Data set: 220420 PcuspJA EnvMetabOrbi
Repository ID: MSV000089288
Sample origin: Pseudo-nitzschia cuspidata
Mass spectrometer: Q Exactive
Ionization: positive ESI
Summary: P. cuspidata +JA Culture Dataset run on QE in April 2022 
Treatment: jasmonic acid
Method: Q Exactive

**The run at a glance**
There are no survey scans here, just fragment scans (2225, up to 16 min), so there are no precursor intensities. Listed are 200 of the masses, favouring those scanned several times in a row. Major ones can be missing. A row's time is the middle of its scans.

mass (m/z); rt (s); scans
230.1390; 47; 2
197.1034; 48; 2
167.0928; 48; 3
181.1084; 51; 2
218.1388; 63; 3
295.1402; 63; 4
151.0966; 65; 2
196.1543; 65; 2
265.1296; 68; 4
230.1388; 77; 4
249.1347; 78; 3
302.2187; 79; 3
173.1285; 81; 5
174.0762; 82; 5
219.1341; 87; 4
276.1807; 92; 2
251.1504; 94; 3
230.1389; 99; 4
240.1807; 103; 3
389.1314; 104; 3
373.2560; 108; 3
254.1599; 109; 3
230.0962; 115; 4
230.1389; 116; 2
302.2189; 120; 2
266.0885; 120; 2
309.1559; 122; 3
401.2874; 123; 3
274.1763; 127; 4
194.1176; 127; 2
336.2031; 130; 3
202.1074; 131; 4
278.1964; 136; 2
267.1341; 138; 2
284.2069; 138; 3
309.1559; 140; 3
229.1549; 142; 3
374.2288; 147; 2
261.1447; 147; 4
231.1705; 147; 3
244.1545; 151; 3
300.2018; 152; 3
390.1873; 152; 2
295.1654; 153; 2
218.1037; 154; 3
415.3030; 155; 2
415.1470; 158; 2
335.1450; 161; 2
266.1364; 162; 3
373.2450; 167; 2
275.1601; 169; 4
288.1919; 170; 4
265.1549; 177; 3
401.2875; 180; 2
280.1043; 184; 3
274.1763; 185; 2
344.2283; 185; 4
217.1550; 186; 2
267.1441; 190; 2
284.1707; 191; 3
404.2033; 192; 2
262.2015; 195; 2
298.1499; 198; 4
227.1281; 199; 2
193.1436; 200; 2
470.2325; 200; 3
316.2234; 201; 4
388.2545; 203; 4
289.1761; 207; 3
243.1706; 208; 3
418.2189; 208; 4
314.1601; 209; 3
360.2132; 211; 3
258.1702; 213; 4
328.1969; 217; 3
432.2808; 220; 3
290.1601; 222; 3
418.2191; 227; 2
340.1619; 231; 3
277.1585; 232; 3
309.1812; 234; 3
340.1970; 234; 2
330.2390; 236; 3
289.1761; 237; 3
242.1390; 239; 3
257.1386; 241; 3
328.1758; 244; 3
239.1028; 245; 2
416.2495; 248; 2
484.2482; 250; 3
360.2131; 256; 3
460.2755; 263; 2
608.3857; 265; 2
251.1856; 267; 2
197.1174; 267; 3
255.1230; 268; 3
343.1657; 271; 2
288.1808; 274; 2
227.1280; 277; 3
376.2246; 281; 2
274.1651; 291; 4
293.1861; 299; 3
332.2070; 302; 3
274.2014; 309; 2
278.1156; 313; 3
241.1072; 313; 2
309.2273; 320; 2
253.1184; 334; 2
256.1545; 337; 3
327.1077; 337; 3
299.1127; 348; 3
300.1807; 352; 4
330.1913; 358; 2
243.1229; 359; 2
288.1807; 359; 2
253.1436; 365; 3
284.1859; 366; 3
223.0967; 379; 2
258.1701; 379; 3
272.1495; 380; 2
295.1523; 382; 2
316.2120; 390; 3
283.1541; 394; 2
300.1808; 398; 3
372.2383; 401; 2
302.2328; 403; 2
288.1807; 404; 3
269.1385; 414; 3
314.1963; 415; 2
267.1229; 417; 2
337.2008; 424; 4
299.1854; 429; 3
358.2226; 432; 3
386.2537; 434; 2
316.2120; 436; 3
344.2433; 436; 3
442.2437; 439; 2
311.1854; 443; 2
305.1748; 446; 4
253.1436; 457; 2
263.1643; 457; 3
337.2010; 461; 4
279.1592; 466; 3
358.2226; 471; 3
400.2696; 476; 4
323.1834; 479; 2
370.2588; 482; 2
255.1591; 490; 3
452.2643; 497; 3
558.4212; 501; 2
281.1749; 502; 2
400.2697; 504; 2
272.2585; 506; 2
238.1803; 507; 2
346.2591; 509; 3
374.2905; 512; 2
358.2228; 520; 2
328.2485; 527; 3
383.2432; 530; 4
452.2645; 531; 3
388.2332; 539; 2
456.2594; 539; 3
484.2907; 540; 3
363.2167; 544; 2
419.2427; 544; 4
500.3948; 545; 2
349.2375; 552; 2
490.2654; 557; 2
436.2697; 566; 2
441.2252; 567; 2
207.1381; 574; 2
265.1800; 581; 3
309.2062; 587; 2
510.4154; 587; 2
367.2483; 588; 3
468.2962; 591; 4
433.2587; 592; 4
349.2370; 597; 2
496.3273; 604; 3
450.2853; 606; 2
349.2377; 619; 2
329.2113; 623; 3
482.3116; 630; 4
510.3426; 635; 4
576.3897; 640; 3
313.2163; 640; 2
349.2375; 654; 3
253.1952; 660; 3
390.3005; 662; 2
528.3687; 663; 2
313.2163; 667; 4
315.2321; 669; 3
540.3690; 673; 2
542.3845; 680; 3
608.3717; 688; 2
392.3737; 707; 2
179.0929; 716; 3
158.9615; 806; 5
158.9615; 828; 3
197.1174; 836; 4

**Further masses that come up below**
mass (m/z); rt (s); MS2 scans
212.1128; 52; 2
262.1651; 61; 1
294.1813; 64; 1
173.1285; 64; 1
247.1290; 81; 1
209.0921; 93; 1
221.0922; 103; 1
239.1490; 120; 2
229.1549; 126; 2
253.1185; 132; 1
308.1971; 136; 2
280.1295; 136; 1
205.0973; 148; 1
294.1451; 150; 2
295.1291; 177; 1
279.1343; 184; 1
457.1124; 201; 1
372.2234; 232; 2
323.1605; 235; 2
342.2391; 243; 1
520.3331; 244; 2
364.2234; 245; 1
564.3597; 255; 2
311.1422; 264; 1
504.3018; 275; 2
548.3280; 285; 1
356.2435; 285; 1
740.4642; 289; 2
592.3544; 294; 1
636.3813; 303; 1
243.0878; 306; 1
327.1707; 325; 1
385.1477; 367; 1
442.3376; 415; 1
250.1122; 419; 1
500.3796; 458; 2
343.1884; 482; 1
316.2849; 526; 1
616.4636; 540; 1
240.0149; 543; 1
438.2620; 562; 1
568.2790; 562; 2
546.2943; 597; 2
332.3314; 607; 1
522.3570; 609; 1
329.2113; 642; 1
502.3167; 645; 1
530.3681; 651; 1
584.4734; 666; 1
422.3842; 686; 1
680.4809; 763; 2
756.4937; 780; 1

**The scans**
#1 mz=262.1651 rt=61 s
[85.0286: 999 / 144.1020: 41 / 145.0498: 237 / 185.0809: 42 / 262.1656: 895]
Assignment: [M+H]+ of CAR 5:0;O, C12H23NO5 (rule-based lipid annotation).

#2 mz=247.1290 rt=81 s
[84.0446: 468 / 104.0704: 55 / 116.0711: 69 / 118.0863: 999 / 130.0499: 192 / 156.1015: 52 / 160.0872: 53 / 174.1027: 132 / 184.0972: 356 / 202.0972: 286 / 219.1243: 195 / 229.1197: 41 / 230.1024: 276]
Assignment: Mass differences fit NH3 to 230.1024, C5H7NO3 to 118.0863. Fragment formulas: 230.1024 C10H16NO5+, 184.0972 C9H14NO3+, 130.0499 C5H8NO3+, 118.0863 C5H12NO2+, 116.0711 C5H10NO2+, 84.0446 C4H6NO+. Tentatively gamma-glutamylvaline, CC(C)C(NC(=O)CCC(N)C(=O)O)C(=O)O (C10H18N2O5, [M+H]+). Estimated probability 0.69.
Chance of each structure for C10H18N2O5 [M+H]+: 0.69 gamma-glutamylvaline, CC(C)C(NC(=O)CCC(N)C(=O)O)C(=O)O; 0.08 2-amino-5-[[(1S)-1-carboxybutyl]amino]-5-oxopentanoic acid, CCCC(NC(=O)CCC(N)C(=O)O)C(=O)O; 0.23 other

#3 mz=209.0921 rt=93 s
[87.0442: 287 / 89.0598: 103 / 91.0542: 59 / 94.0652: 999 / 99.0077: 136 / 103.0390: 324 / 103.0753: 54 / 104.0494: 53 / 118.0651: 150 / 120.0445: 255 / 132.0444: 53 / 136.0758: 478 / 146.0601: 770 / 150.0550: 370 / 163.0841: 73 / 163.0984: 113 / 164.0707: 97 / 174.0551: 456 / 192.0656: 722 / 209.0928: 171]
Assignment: The precursor loses H3N (ammonia) to 192.0656. Level 2: Kynurenine | C10H12N2O3 | [M+H]+ | Nc1ccccc1C(=O)CC(N)C(=O)O

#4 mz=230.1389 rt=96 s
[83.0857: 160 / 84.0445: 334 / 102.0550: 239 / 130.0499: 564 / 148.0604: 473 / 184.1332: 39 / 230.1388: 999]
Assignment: Assigned ions: 148.0604 C5H10NO4+, 130.0499 C5H8NO3+. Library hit: O=C(O)CCC(NC1CCCCC1)C(=O)O; C11H19NO4; [M+H]+.

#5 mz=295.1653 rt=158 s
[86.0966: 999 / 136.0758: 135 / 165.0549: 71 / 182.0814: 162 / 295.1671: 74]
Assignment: Tentatively H-Leu-Tyr-OH, CC(C)CC(N)C(=O)NC(Cc1ccc(O)cc1)C(=O)O or a related isomer (C15H22N2O4, [M+H]+). Estimated probability 0.65.

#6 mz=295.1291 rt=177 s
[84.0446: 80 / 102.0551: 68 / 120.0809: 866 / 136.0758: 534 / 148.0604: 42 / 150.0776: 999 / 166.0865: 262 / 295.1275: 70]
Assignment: Mass differences fit C5H7NO3 to 166.0865. Assigned ions: 166.0865 C9H12NO2+, 148.0604 C5H10NO4+, 136.0758 C8H10NO+, 120.0809 C8H10N+, 102.0551 C4H8NO2+, 84.0446 C4H6NO+. [M+H]+ of C14H18N2O5, probably Glutamylphenylalanine, NC(CCC(=O)NC(Cc1ccccc1)C(=O)O)C(=O)O. Estimated probability 0.76.
Chance of each structure for C14H18N2O5 [M+H]+: 0.76 Glutamylphenylalanine, NC(CCC(=O)NC(Cc1ccccc1)C(=O)O)C(=O)O; 0.24 other

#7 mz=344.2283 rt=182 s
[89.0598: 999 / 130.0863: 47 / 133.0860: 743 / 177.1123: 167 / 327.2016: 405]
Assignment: [M+NH4]+ of C14H30O8: heptaethylene glycol, OCCOCCOCCOCCOCCOCCOCCO. Estimated probability 0.96.
Chance of each structure for C14H30O8 [M+NH4]+: 0.96 heptaethylene glycol, OCCOCCOCCOCCOCCOCCOCCO; 0.04 other

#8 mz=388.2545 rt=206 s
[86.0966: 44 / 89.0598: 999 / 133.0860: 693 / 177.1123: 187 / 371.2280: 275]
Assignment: [M+NH4]+ of C16H34O9: Octaethylene glycol, OCCOCCOCCOCCOCCOCCOCCOCCO. Estimated probability 0.91.
Chance of each structure for C16H34O9 [M+NH4]+: 0.91 Octaethylene glycol, OCCOCCOCCOCCOCCOCCOCCOCCO; 0.09 other

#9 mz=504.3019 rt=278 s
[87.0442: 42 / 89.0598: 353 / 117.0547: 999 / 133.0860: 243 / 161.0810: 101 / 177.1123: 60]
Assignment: [M+NH4]+ of C21H42O12, probably COC(=O)COCCOCCOCCOCCOCCOCCOCCOCCOCCO. Estimated probability 0.79.
Chance of each structure for C21H42O12 [M+NH4]+: 0.79 COC(=O)COCCOCCOCCOCCOCCOCCOCCOCCOCCO; 0.21 other

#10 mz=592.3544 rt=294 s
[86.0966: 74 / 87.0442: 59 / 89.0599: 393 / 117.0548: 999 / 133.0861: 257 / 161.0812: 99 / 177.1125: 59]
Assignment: Assigned product ions: 177.1125 C8H17O4+, 161.0812 C7H13O4+, 117.0548 C5H9O3+, 89.0599 C4H9O2+, 87.0442 C4H7O2+. [M+NH4]+ of C25H50O14, probably COC(=O)COCCOCCOCCOCCOCCOCCOCCOCCOCCOCCOCCO. Estimated probability 0.74.
Chance of each structure for C25H50O14 [M+NH4]+: 0.74 COC(=O)COCCOCCOCCOCCOCCOCCOCCOCCOCCOCCOCCO; 0.26 other

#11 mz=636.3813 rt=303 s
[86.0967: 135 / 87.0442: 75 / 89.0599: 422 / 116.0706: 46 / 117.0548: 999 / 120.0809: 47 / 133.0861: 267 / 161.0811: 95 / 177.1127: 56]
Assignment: [M+NH4]+ of C27H54O15, probably COC(=O)COCCOCCOCCOCCOCCOCCOCCOCCOCCOCCOCCOCCO. Estimated probability 0.72.
Chance of each structure for C27H54O15 [M+NH4]+: 0.72 COC(=O)COCCOCCOCCOCCOCCOCCOCCOCCOCCOCCOCCOCCO; 0.06 O=C(O)CCOCCOCCOCCOCCOCCOCCOCCOCCOCCOCCOCCOCCO; 0.22 other

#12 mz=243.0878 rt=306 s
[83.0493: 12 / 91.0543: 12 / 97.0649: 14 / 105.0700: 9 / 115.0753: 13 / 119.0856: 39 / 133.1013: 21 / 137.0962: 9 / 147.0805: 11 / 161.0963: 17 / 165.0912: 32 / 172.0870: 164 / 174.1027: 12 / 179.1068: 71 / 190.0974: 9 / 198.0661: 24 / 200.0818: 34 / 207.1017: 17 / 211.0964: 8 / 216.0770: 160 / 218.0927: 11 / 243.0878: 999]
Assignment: Mass differences fit HCN to 216.0770, HNCO to 200.0818, CH3NO to 198.0661. Assigned product ions: 216.0770 C11H10N3O2+, 200.0818 C11H10N3O+, 198.0661 C11H8N3O+, 172.0870 C10H10N3+, 119.0856 C9H11+, 91.0543 C7H7+. Likely lumichrome, Cc1cc2nc3[nH]c(=O)[nH]c(=O)c3nc2cc1C or a close isomer (C12H10N4O2, [M+H]+). Estimated probability 0.86.

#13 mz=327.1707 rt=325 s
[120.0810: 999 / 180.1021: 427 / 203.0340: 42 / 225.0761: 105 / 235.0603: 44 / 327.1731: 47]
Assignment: Likely COC(=O)C(Cc1ccccc1)NC(=O)C(N)Cc1ccccc1 or a close isomer (C19H22N2O3, [M+H]+). Estimated probability 0.76.

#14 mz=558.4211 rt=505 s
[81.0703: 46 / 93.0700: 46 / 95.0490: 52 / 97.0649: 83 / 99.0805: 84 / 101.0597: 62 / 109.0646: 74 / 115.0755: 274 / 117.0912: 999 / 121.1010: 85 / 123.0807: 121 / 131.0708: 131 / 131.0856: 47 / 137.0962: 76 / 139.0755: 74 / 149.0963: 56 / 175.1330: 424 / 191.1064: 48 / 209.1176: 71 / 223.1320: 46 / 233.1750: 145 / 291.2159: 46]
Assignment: [M+NH4]+ of C27H56O10, probably PPG (9), CC(O)COC(C)COC(C)COC(C)COC(C)COC(C)COC(C)COC(C)COC(C)CO. Estimated probability 0.78.
Chance of each structure for C27H56O10 [M+NH4]+: 0.78 PPG (9), CC(O)COC(C)COC(C)COC(C)COC(C)COC(C)COC(C)COC(C)COC(C)CO; 0.22 other

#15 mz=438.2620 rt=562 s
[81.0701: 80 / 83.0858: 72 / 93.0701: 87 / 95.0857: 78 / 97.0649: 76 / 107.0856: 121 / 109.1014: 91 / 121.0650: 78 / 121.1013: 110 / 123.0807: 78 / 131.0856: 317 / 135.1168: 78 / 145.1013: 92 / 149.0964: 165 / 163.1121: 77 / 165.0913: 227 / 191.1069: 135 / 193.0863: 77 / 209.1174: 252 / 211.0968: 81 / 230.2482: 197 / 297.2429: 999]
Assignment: Level 3: LPE 15:1 | C20H40NO7P | [M+H]+.

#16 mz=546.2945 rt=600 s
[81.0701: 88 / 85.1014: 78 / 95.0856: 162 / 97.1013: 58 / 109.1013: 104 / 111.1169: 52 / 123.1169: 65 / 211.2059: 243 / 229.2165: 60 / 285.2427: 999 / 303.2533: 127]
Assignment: Tentatively the lipid SQMG 14:0 (C23H44O11S, [M+NH4]+). Estimated probability 0.67.

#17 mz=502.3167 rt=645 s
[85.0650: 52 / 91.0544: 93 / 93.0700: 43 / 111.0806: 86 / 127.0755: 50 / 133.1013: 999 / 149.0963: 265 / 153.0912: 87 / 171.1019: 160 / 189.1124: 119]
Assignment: C29H40O6, [M+NH4]+: CCCc1ccc(C2OC(C(O)CO)C3OC(c4ccc(CCC)cc4)OC(CCC)C3O2)cc1 or an isomer (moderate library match).

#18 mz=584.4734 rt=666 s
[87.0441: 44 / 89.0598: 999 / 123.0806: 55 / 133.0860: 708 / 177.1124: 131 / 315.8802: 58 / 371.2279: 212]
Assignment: Assigned ions: 371.2279 C16H35O9+, 177.1124 C8H17O4+, 89.0598 C4H9O2+, 87.0441 C4H7O2+. Tentatively CCCCCCCCCCCCCCOCCOCCOCCOCCOCCOCCOCCOCCO or a related isomer (C30H62O9, [M+NH4]+). Estimated probability 0.59.

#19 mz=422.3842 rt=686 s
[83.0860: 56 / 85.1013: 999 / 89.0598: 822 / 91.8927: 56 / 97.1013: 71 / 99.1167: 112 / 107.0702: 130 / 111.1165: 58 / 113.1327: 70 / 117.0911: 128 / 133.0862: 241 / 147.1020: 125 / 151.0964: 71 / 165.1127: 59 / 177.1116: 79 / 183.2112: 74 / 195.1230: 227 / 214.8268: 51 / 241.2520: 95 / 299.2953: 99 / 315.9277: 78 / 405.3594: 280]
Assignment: Tentatively 2-[2-[2-(2-pentadecoxyethoxy)ethoxy]ethoxy]ethanol, CCCCCCCCCCCCCCCOCCOCCOCCOCCO or a related isomer (C23H48O5, [M+NH4]+). Estimated probability 0.52.
Chance of each structure for C23H48O5 [M+NH4]+: 0.38 2-[2-[2-(2-pentadecoxyethoxy)ethoxy]ethoxy]ethanol, CCCCCCCCCCCCCCCOCCOCCOCCOCCO; 0.04 1-[2-[2-[2-(2-ethoxyethoxy)ethoxy]ethoxy]ethoxy]tridecane, CCCCCCCCCCCCCOCCOCCOCCOCCOCC; 0.03 CC(C)CCCC(C)CCCC(C)CCOCCOCCOCCOCCO; 0.55 other

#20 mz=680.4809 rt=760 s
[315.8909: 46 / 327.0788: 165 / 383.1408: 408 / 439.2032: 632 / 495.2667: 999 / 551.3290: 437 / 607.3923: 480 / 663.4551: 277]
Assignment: Mass differences fit NH3 to 663.4551. Assigned product ions: 495.2667 C30H40O4P+, 439.2032 C26H32O4P+. [M+NH4]+ of C42H63O4P, probably Tris(2,4-di-tert-butylphenyl)phosphate, CC(C)(C)c1ccc(OP(=O)(Oc2ccc(C(C)(C)C)cc2C(C)(C)C)Oc2ccc(C(C)(C)C)cc2C(C)(C)C)c(C(C)(C)C)c1. Estimated probability 0.83.
Chance of each structure for C42H63O4P [M+NH4]+: 0.83 Tris(2,4-di-tert-butylphenyl)phosphate, CC(C)(C)c1ccc(OP(=O)(Oc2ccc(C(C)(C)C)cc2C(C)(C)C)Oc2ccc(C(C)(C)C)cc2C(C)(C)C)c(C(C)(C)C)c1; 0.17 other

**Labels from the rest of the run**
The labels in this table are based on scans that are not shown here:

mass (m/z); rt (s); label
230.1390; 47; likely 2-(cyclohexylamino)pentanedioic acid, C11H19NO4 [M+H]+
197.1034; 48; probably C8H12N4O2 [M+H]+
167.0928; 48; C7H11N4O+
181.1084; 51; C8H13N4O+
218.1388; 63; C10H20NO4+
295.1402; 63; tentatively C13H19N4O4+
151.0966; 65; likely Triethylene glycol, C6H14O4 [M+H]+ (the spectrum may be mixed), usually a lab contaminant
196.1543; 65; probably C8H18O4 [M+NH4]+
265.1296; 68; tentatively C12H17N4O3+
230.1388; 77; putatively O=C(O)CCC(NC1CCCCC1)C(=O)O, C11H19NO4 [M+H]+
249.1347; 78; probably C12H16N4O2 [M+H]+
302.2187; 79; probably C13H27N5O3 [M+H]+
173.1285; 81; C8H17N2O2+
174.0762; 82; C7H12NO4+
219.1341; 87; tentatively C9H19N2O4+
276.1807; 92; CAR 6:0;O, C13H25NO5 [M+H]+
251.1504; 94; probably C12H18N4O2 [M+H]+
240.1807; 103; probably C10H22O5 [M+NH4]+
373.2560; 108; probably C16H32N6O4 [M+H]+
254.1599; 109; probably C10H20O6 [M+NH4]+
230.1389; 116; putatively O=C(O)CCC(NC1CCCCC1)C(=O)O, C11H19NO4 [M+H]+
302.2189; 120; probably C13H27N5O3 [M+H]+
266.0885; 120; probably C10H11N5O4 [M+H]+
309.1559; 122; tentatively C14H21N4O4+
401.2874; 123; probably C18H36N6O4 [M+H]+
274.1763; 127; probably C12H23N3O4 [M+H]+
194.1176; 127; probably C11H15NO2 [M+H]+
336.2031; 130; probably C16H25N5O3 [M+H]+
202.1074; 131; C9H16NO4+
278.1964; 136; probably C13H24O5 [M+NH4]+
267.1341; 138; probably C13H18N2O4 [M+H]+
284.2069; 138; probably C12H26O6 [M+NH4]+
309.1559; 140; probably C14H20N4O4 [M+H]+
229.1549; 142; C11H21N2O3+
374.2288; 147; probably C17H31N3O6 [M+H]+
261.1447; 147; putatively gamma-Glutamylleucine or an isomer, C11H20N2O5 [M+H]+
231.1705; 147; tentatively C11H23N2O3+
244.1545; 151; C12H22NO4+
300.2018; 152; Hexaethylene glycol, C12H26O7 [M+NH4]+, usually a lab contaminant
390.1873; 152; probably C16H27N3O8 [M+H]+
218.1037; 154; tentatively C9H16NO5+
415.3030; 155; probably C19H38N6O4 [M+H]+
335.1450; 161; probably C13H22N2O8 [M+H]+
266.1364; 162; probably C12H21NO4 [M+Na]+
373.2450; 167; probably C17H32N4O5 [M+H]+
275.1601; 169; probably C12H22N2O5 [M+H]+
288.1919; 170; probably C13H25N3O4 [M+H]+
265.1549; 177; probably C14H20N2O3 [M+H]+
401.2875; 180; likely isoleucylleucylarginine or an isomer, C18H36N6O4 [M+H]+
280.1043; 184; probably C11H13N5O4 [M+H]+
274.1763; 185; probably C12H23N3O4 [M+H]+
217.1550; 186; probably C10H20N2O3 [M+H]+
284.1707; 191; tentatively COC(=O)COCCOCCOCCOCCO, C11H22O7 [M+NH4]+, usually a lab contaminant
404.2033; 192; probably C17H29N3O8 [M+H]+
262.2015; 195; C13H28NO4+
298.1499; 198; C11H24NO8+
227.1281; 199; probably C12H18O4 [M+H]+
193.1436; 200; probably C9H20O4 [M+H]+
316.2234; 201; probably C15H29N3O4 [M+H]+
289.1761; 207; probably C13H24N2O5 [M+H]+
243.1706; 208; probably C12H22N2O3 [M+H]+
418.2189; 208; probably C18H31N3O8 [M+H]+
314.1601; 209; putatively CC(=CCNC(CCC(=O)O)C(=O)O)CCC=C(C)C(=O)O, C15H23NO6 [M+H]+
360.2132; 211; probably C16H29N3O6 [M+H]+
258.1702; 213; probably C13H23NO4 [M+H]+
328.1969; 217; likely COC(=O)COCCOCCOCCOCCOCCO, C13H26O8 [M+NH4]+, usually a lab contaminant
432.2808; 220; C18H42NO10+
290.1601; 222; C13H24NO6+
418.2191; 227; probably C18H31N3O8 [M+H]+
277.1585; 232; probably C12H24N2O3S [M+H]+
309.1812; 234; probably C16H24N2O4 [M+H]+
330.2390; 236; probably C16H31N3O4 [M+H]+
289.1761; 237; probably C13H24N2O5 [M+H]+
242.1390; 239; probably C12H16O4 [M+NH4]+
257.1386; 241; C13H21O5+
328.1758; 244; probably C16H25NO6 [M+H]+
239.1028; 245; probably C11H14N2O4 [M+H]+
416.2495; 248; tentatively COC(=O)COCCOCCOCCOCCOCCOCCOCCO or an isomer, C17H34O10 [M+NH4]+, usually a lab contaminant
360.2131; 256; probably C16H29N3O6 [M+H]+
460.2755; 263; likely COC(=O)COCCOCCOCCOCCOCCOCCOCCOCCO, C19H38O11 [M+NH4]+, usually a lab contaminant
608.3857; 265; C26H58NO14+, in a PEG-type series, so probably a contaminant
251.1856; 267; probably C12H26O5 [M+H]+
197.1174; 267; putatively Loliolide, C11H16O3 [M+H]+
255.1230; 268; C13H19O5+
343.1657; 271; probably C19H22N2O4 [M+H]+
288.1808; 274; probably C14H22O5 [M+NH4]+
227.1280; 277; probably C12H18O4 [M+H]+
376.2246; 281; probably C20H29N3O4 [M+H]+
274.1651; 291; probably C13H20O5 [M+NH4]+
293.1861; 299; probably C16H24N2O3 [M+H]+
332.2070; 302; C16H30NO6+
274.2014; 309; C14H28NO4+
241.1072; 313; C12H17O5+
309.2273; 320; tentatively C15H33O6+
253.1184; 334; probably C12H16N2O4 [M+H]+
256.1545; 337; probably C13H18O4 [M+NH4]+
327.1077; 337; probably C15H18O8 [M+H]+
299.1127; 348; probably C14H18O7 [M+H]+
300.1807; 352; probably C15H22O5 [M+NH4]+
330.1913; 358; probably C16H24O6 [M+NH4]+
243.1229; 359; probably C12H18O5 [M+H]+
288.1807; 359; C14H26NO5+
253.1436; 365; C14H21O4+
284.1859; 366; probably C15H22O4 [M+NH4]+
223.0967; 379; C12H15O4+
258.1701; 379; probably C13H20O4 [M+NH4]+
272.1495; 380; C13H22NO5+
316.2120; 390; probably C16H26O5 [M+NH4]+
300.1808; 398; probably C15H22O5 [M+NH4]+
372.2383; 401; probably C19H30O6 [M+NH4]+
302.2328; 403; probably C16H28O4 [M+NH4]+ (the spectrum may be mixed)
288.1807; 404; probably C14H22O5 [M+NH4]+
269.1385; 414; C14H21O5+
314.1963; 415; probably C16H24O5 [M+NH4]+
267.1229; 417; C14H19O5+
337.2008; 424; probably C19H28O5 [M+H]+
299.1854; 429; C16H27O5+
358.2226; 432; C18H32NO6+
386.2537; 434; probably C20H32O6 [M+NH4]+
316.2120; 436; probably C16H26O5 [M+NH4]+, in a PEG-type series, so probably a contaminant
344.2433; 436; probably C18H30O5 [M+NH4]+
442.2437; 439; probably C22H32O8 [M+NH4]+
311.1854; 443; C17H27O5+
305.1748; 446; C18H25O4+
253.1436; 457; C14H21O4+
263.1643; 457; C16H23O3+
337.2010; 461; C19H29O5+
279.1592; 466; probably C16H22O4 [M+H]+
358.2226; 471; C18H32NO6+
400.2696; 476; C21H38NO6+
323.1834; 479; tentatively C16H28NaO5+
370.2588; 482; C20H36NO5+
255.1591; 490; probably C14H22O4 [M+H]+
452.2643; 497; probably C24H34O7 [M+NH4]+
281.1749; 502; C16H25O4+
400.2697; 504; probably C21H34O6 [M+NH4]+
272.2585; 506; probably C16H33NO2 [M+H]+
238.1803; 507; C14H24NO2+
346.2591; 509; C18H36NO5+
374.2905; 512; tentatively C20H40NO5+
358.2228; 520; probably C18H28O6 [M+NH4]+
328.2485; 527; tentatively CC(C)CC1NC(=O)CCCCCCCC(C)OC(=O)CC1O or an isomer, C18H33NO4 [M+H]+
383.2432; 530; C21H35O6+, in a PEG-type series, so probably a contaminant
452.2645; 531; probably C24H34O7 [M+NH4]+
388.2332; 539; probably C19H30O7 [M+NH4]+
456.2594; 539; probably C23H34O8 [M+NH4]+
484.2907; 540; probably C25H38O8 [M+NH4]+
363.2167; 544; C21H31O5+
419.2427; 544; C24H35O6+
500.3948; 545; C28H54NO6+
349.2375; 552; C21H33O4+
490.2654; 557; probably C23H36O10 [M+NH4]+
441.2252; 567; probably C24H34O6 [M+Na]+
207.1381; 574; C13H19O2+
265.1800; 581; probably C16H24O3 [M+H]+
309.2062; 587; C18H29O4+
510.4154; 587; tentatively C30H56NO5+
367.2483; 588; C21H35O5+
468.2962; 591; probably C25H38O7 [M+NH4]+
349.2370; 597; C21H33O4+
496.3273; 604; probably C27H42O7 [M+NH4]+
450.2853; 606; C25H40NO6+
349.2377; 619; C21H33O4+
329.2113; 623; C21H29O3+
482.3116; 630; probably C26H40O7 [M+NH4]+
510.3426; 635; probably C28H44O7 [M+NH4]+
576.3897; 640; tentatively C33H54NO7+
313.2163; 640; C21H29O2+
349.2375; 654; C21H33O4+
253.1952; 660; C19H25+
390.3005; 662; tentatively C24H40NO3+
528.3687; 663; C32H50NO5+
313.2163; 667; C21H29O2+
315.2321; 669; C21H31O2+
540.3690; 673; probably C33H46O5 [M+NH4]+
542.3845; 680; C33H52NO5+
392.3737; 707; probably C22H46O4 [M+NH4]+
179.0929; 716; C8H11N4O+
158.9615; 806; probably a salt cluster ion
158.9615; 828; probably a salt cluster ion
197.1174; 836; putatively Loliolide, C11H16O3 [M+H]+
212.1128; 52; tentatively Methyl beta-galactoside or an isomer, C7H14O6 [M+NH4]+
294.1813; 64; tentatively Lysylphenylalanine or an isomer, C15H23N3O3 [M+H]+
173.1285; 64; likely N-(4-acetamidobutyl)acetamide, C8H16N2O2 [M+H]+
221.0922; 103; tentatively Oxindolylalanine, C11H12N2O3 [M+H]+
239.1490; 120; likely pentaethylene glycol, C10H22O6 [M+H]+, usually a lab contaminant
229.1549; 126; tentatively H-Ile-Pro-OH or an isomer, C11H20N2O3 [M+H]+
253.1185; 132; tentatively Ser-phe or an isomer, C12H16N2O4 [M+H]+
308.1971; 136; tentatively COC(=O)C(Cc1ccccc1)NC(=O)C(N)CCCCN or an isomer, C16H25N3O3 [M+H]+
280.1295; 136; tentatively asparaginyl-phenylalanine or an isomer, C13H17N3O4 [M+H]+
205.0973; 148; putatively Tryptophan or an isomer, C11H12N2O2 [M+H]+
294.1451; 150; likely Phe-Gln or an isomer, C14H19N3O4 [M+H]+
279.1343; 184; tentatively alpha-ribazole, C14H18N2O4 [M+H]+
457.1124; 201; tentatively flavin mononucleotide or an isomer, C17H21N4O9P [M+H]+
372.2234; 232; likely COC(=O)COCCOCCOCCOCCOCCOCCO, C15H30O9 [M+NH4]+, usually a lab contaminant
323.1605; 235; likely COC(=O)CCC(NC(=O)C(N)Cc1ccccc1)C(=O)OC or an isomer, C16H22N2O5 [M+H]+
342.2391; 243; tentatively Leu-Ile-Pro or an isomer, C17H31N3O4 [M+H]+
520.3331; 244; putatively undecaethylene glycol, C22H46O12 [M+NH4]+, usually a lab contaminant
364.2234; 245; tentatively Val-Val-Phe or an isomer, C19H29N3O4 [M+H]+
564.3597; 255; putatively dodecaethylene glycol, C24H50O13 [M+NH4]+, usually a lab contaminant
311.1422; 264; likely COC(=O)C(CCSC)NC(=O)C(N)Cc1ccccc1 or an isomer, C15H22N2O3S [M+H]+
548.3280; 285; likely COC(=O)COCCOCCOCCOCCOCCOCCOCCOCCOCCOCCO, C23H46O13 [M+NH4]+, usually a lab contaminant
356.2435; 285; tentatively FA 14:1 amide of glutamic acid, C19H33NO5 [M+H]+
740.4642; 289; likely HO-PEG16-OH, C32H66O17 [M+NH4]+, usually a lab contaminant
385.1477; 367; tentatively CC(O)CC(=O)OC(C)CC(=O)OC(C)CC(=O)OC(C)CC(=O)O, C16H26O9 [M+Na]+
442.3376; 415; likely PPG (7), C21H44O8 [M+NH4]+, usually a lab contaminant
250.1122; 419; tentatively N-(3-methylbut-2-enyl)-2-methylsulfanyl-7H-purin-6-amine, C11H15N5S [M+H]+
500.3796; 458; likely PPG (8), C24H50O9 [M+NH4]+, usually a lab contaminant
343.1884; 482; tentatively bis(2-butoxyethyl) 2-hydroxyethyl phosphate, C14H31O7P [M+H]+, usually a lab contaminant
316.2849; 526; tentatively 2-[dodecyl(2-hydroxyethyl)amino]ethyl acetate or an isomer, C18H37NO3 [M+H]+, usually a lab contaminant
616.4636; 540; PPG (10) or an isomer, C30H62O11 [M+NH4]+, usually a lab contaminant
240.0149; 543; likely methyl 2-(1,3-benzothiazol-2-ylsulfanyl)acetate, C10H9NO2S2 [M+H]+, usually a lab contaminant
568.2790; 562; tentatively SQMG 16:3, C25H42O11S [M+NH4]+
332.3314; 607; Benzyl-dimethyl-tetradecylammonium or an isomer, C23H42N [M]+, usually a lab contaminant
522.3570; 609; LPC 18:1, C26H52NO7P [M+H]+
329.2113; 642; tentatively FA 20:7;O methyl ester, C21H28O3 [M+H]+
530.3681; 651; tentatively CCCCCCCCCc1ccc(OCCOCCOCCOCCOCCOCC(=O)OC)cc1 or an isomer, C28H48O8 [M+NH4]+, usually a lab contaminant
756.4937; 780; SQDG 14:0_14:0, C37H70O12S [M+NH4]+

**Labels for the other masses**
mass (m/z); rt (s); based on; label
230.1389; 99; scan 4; putatively O=C(O)CCC(NC1CCCCC1)C(=O)O, C11H19NO4 [M+H]+
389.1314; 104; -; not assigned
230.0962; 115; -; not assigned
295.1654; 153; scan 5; tentatively H-Leu-Tyr-OH or an isomer, C15H22N2O4 [M+H]+
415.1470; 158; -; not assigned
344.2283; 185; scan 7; heptaethylene glycol, C14H30O8 [M+NH4]+, usually a lab contaminant
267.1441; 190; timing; probably [M+H]+ of the molecule that gives 284.1707 (tentatively COC(=O)COCCOCCOCCOCCO), usually a lab contaminant
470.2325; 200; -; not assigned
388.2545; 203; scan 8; Octaethylene glycol, C16H34O9 [M+NH4]+, usually a lab contaminant
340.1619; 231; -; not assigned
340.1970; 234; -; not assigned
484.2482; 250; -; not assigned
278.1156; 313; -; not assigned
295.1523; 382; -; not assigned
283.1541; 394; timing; probably [M+H]+ of the molecule that gives 300.1808 (C15H22O5)
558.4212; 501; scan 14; likely PPG (9), C27H56O10 [M+NH4]+, usually a lab contaminant
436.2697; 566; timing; probably [M+NH4]+ of the molecule that gives 441.2252 (C24H34O6)
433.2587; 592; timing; probably [M+H-H2O]+ of the molecule that gives 468.2962 (C25H38O7)
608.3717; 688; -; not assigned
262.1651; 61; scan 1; CAR 5:0;O, C12H23NO5 [M+H]+
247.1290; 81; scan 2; tentatively gamma-glutamylvaline, C10H18N2O5 [M+H]+
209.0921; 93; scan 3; putatively Kynurenine, C10H12N2O3 [M+H]+
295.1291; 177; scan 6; likely Glutamylphenylalanine, C14H18N2O5 [M+H]+
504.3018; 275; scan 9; likely COC(=O)COCCOCCOCCOCCOCCOCCOCCOCCOCCO, C21H42O12 [M+NH4]+, usually a lab contaminant
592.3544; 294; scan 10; likely COC(=O)COCCOCCOCCOCCOCCOCCOCCOCCOCCOCCOCCO, C25H50O14 [M+NH4]+, usually a lab contaminant
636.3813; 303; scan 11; likely COC(=O)COCCOCCOCCOCCOCCOCCOCCOCCOCCOCCOCCOCCO, C27H54O15 [M+NH4]+, usually a lab contaminant
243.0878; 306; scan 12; likely lumichrome or an isomer, C12H10N4O2 [M+H]+
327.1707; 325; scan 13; likely COC(=O)C(Cc1ccccc1)NC(=O)C(N)Cc1ccccc1 or an isomer, C19H22N2O3 [M+H]+
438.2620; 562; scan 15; LPE 15:1, C20H40NO7P [M+H]+
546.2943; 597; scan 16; tentatively SQMG 14:0, C23H44O11S [M+NH4]+
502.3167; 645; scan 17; tentatively CCCc1ccc(C2OC(C(O)CO)C3OC(c4ccc(CCC)cc4)OC(CCC)C3O2)cc1 or an isomer, C29H40O6 [M+NH4]+
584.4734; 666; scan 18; tentatively CCCCCCCCCCCCCCOCCOCCOCCOCCOCCOCCOCCOCCO or an isomer, C30H62O9 [M+NH4]+, usually a lab contaminant
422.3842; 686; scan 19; tentatively 2-[2-[2-(2-pentadecoxyethoxy)ethoxy]ethoxy]ethanol or an isomer, C23H48O5 [M+NH4]+, usually a lab contaminant
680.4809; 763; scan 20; likely Tris(2,4-di-tert-butylphenyl)phosphate, C42H63O4P [M+NH4]+, usually a lab contaminant

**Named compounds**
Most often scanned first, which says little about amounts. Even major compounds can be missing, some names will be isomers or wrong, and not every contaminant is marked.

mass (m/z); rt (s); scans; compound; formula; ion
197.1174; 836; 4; putatively Loliolide; C11H16O3; [M+H]+
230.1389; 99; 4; putatively O=C(O)CCC(NC1CCCCC1)C(=O)O; C11H19NO4; [M+H]+
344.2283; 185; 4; heptaethylene glycol, usually a lab contaminant; C14H30O8; [M+NH4]+
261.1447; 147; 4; putatively gamma-Glutamylleucine or an isomer; C11H20N2O5; [M+H]+
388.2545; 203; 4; Octaethylene glycol, usually a lab contaminant; C16H34O9; [M+NH4]+
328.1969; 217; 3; likely COC(=O)COCCOCCOCCOCCOCCO, usually a lab contaminant; C13H26O8; [M+NH4]+
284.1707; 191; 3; tentatively COC(=O)COCCOCCOCCOCCO, usually a lab contaminant; C11H22O7; [M+NH4]+
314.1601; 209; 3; putatively CC(=CCNC(CCC(=O)O)C(=O)O)CCC=C(C)C(=O)O; C15H23NO6; [M+H]+
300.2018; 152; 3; Hexaethylene glycol, usually a lab contaminant; C12H26O7; [M+NH4]+
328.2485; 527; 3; tentatively CC(C)CC1NC(=O)CCCCCCCC(C)OC(=O)CC1O or an isomer; C18H33NO4; [M+H]+
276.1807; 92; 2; CAR 6:0;O; C13H25NO5; [M+H]+
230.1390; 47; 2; likely 2-(cyclohexylamino)pentanedioic acid; C11H19NO4; [M+H]+
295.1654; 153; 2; tentatively H-Leu-Tyr-OH or an isomer; C15H22N2O4; [M+H]+
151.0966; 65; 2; likely Triethylene glycol (the spectrum may be mixed), usually a lab contaminant; C6H14O4; [M+H]+
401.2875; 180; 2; likely isoleucylleucylarginine or an isomer; C18H36N6O4; [M+H]+
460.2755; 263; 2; likely COC(=O)COCCOCCOCCOCCOCCOCCOCCOCCO, usually a lab contaminant; C19H38O11; [M+NH4]+
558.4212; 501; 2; likely PPG (9), usually a lab contaminant; C27H56O10; [M+NH4]+
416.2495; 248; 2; tentatively COC(=O)COCCOCCOCCOCCOCCOCCOCCO or an isomer, usually a lab contaminant; C17H34O10; [M+NH4]+
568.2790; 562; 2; tentatively SQMG 16:3; C25H42O11S; [M+NH4]+
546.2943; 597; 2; tentatively SQMG 14:0; C23H44O11S; [M+NH4]+
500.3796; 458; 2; likely PPG (8), usually a lab contaminant; C24H50O9; [M+NH4]+
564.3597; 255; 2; putatively dodecaethylene glycol, usually a lab contaminant; C24H50O13; [M+NH4]+
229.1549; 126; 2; tentatively H-Ile-Pro-OH or an isomer; C11H20N2O3; [M+H]+
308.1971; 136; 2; tentatively COC(=O)C(Cc1ccccc1)NC(=O)C(N)CCCCN or an isomer; C16H25N3O3; [M+H]+
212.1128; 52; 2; tentatively Methyl beta-galactoside or an isomer; C7H14O6; [M+NH4]+
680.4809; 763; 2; likely Tris(2,4-di-tert-butylphenyl)phosphate, usually a lab contaminant; C42H63O4P; [M+NH4]+
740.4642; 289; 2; likely HO-PEG16-OH, usually a lab contaminant; C32H66O17; [M+NH4]+
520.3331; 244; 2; putatively undecaethylene glycol, usually a lab contaminant; C22H46O12; [M+NH4]+
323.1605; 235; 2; likely COC(=O)CCC(NC(=O)C(N)Cc1ccccc1)C(=O)OC or an isomer; C16H22N2O5; [M+H]+
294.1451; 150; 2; likely Phe-Gln or an isomer; C14H19N3O4; [M+H]+
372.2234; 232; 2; likely COC(=O)COCCOCCOCCOCCOCCOCCO, usually a lab contaminant; C15H30O9; [M+NH4]+
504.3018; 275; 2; likely COC(=O)COCCOCCOCCOCCOCCOCCOCCOCCOCCO, usually a lab contaminant; C21H42O12; [M+NH4]+
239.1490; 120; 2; likely pentaethylene glycol, usually a lab contaminant; C10H22O6; [M+H]+
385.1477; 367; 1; tentatively CC(O)CC(=O)OC(C)CC(=O)OC(C)CC(=O)OC(C)CC(=O)O; C16H26O9; [M+Na]+
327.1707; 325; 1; likely COC(=O)C(Cc1ccccc1)NC(=O)C(N)Cc1ccccc1 or an isomer; C19H22N2O3; [M+H]+
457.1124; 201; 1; tentatively flavin mononucleotide or an isomer; C17H21N4O9P; [M+H]+
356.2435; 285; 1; tentatively FA 14:1 amide of glutamic acid; C19H33NO5; [M+H]+
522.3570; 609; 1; LPC 18:1; C26H52NO7P; [M+H]+
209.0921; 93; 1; putatively Kynurenine; C10H12N2O3; [M+H]+
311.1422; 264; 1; likely COC(=O)C(CCSC)NC(=O)C(N)Cc1ccccc1 or an isomer; C15H22N2O3S; [M+H]+
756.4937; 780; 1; SQDG 14:0_14:0; C37H70O12S; [M+NH4]+
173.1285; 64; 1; likely N-(4-acetamidobutyl)acetamide; C8H16N2O2; [M+H]+
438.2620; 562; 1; LPE 15:1; C20H40NO7P; [M+H]+
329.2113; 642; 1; tentatively FA 20:7;O methyl ester; C21H28O3; [M+H]+
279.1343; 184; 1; tentatively alpha-ribazole; C14H18N2O4; [M+H]+
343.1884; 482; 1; tentatively bis(2-butoxyethyl) 2-hydroxyethyl phosphate, usually a lab contaminant; C14H31O7P; [M+H]+
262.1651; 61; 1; CAR 5:0;O; C12H23NO5; [M+H]+
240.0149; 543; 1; likely methyl 2-(1,3-benzothiazol-2-ylsulfanyl)acetate, usually a lab contaminant; C10H9NO2S2; [M+H]+
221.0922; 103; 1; tentatively Oxindolylalanine; C11H12N2O3; [M+H]+
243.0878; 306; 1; likely lumichrome or an isomer; C12H10N4O2; [M+H]+
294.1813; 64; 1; tentatively Lysylphenylalanine or an isomer; C15H23N3O3; [M+H]+
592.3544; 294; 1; likely COC(=O)COCCOCCOCCOCCOCCOCCOCCOCCOCCOCCOCCO, usually a lab contaminant; C25H50O14; [M+NH4]+
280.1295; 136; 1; tentatively asparaginyl-phenylalanine or an isomer; C13H17N3O4; [M+H]+
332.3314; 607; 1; Benzyl-dimethyl-tetradecylammonium or an isomer, usually a lab contaminant; C23H42N; [M]+
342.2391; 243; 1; tentatively Leu-Ile-Pro or an isomer; C17H31N3O4; [M+H]+
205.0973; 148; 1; putatively Tryptophan or an isomer; C11H12N2O2; [M+H]+
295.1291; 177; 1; likely Glutamylphenylalanine; C14H18N2O5; [M+H]+
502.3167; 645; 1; tentatively CCCc1ccc(C2OC(C(O)CO)C3OC(c4ccc(CCC)cc4)OC(CCC)C3O2)cc1 or an isomer; C29H40O6; [M+NH4]+
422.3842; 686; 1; tentatively 2-[2-[2-(2-pentadecoxyethoxy)ethoxy]ethoxy]ethanol or an isomer, usually a lab contaminant; C23H48O5; [M+NH4]+
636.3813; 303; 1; likely COC(=O)COCCOCCOCCOCCOCCOCCOCCOCCOCCOCCOCCOCCO, usually a lab contaminant; C27H54O15; [M+NH4]+
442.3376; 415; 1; likely PPG (7), usually a lab contaminant; C21H44O8; [M+NH4]+
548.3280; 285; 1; likely COC(=O)COCCOCCOCCOCCOCCOCCOCCOCCOCCOCCO, usually a lab contaminant; C23H46O13; [M+NH4]+
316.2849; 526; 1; tentatively 2-[dodecyl(2-hydroxyethyl)amino]ethyl acetate or an isomer, usually a lab contaminant; C18H37NO3; [M+H]+
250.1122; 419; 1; tentatively N-(3-methylbut-2-enyl)-2-methylsulfanyl-7H-purin-6-amine; C11H15N5S; [M+H]+
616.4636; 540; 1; PPG (10) or an isomer, usually a lab contaminant; C30H62O11; [M+NH4]+
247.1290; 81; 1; tentatively gamma-glutamylvaline; C10H18N2O5; [M+H]+
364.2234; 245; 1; tentatively Val-Val-Phe or an isomer; C19H29N3O4; [M+H]+
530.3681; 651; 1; tentatively CCCCCCCCCc1ccc(OCCOCCOCCOCCOCCOCC(=O)OC)cc1 or an isomer, usually a lab contaminant; C28H48O8; [M+NH4]+
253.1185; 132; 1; tentatively Ser-phe or an isomer; C12H16N2O4; [M+H]+
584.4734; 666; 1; tentatively CCCCCCCCCCCCCCOCCOCCOCCOCCOCCOCCOCCOCCO or an isomer, usually a lab contaminant; C30H62O9; [M+NH4]+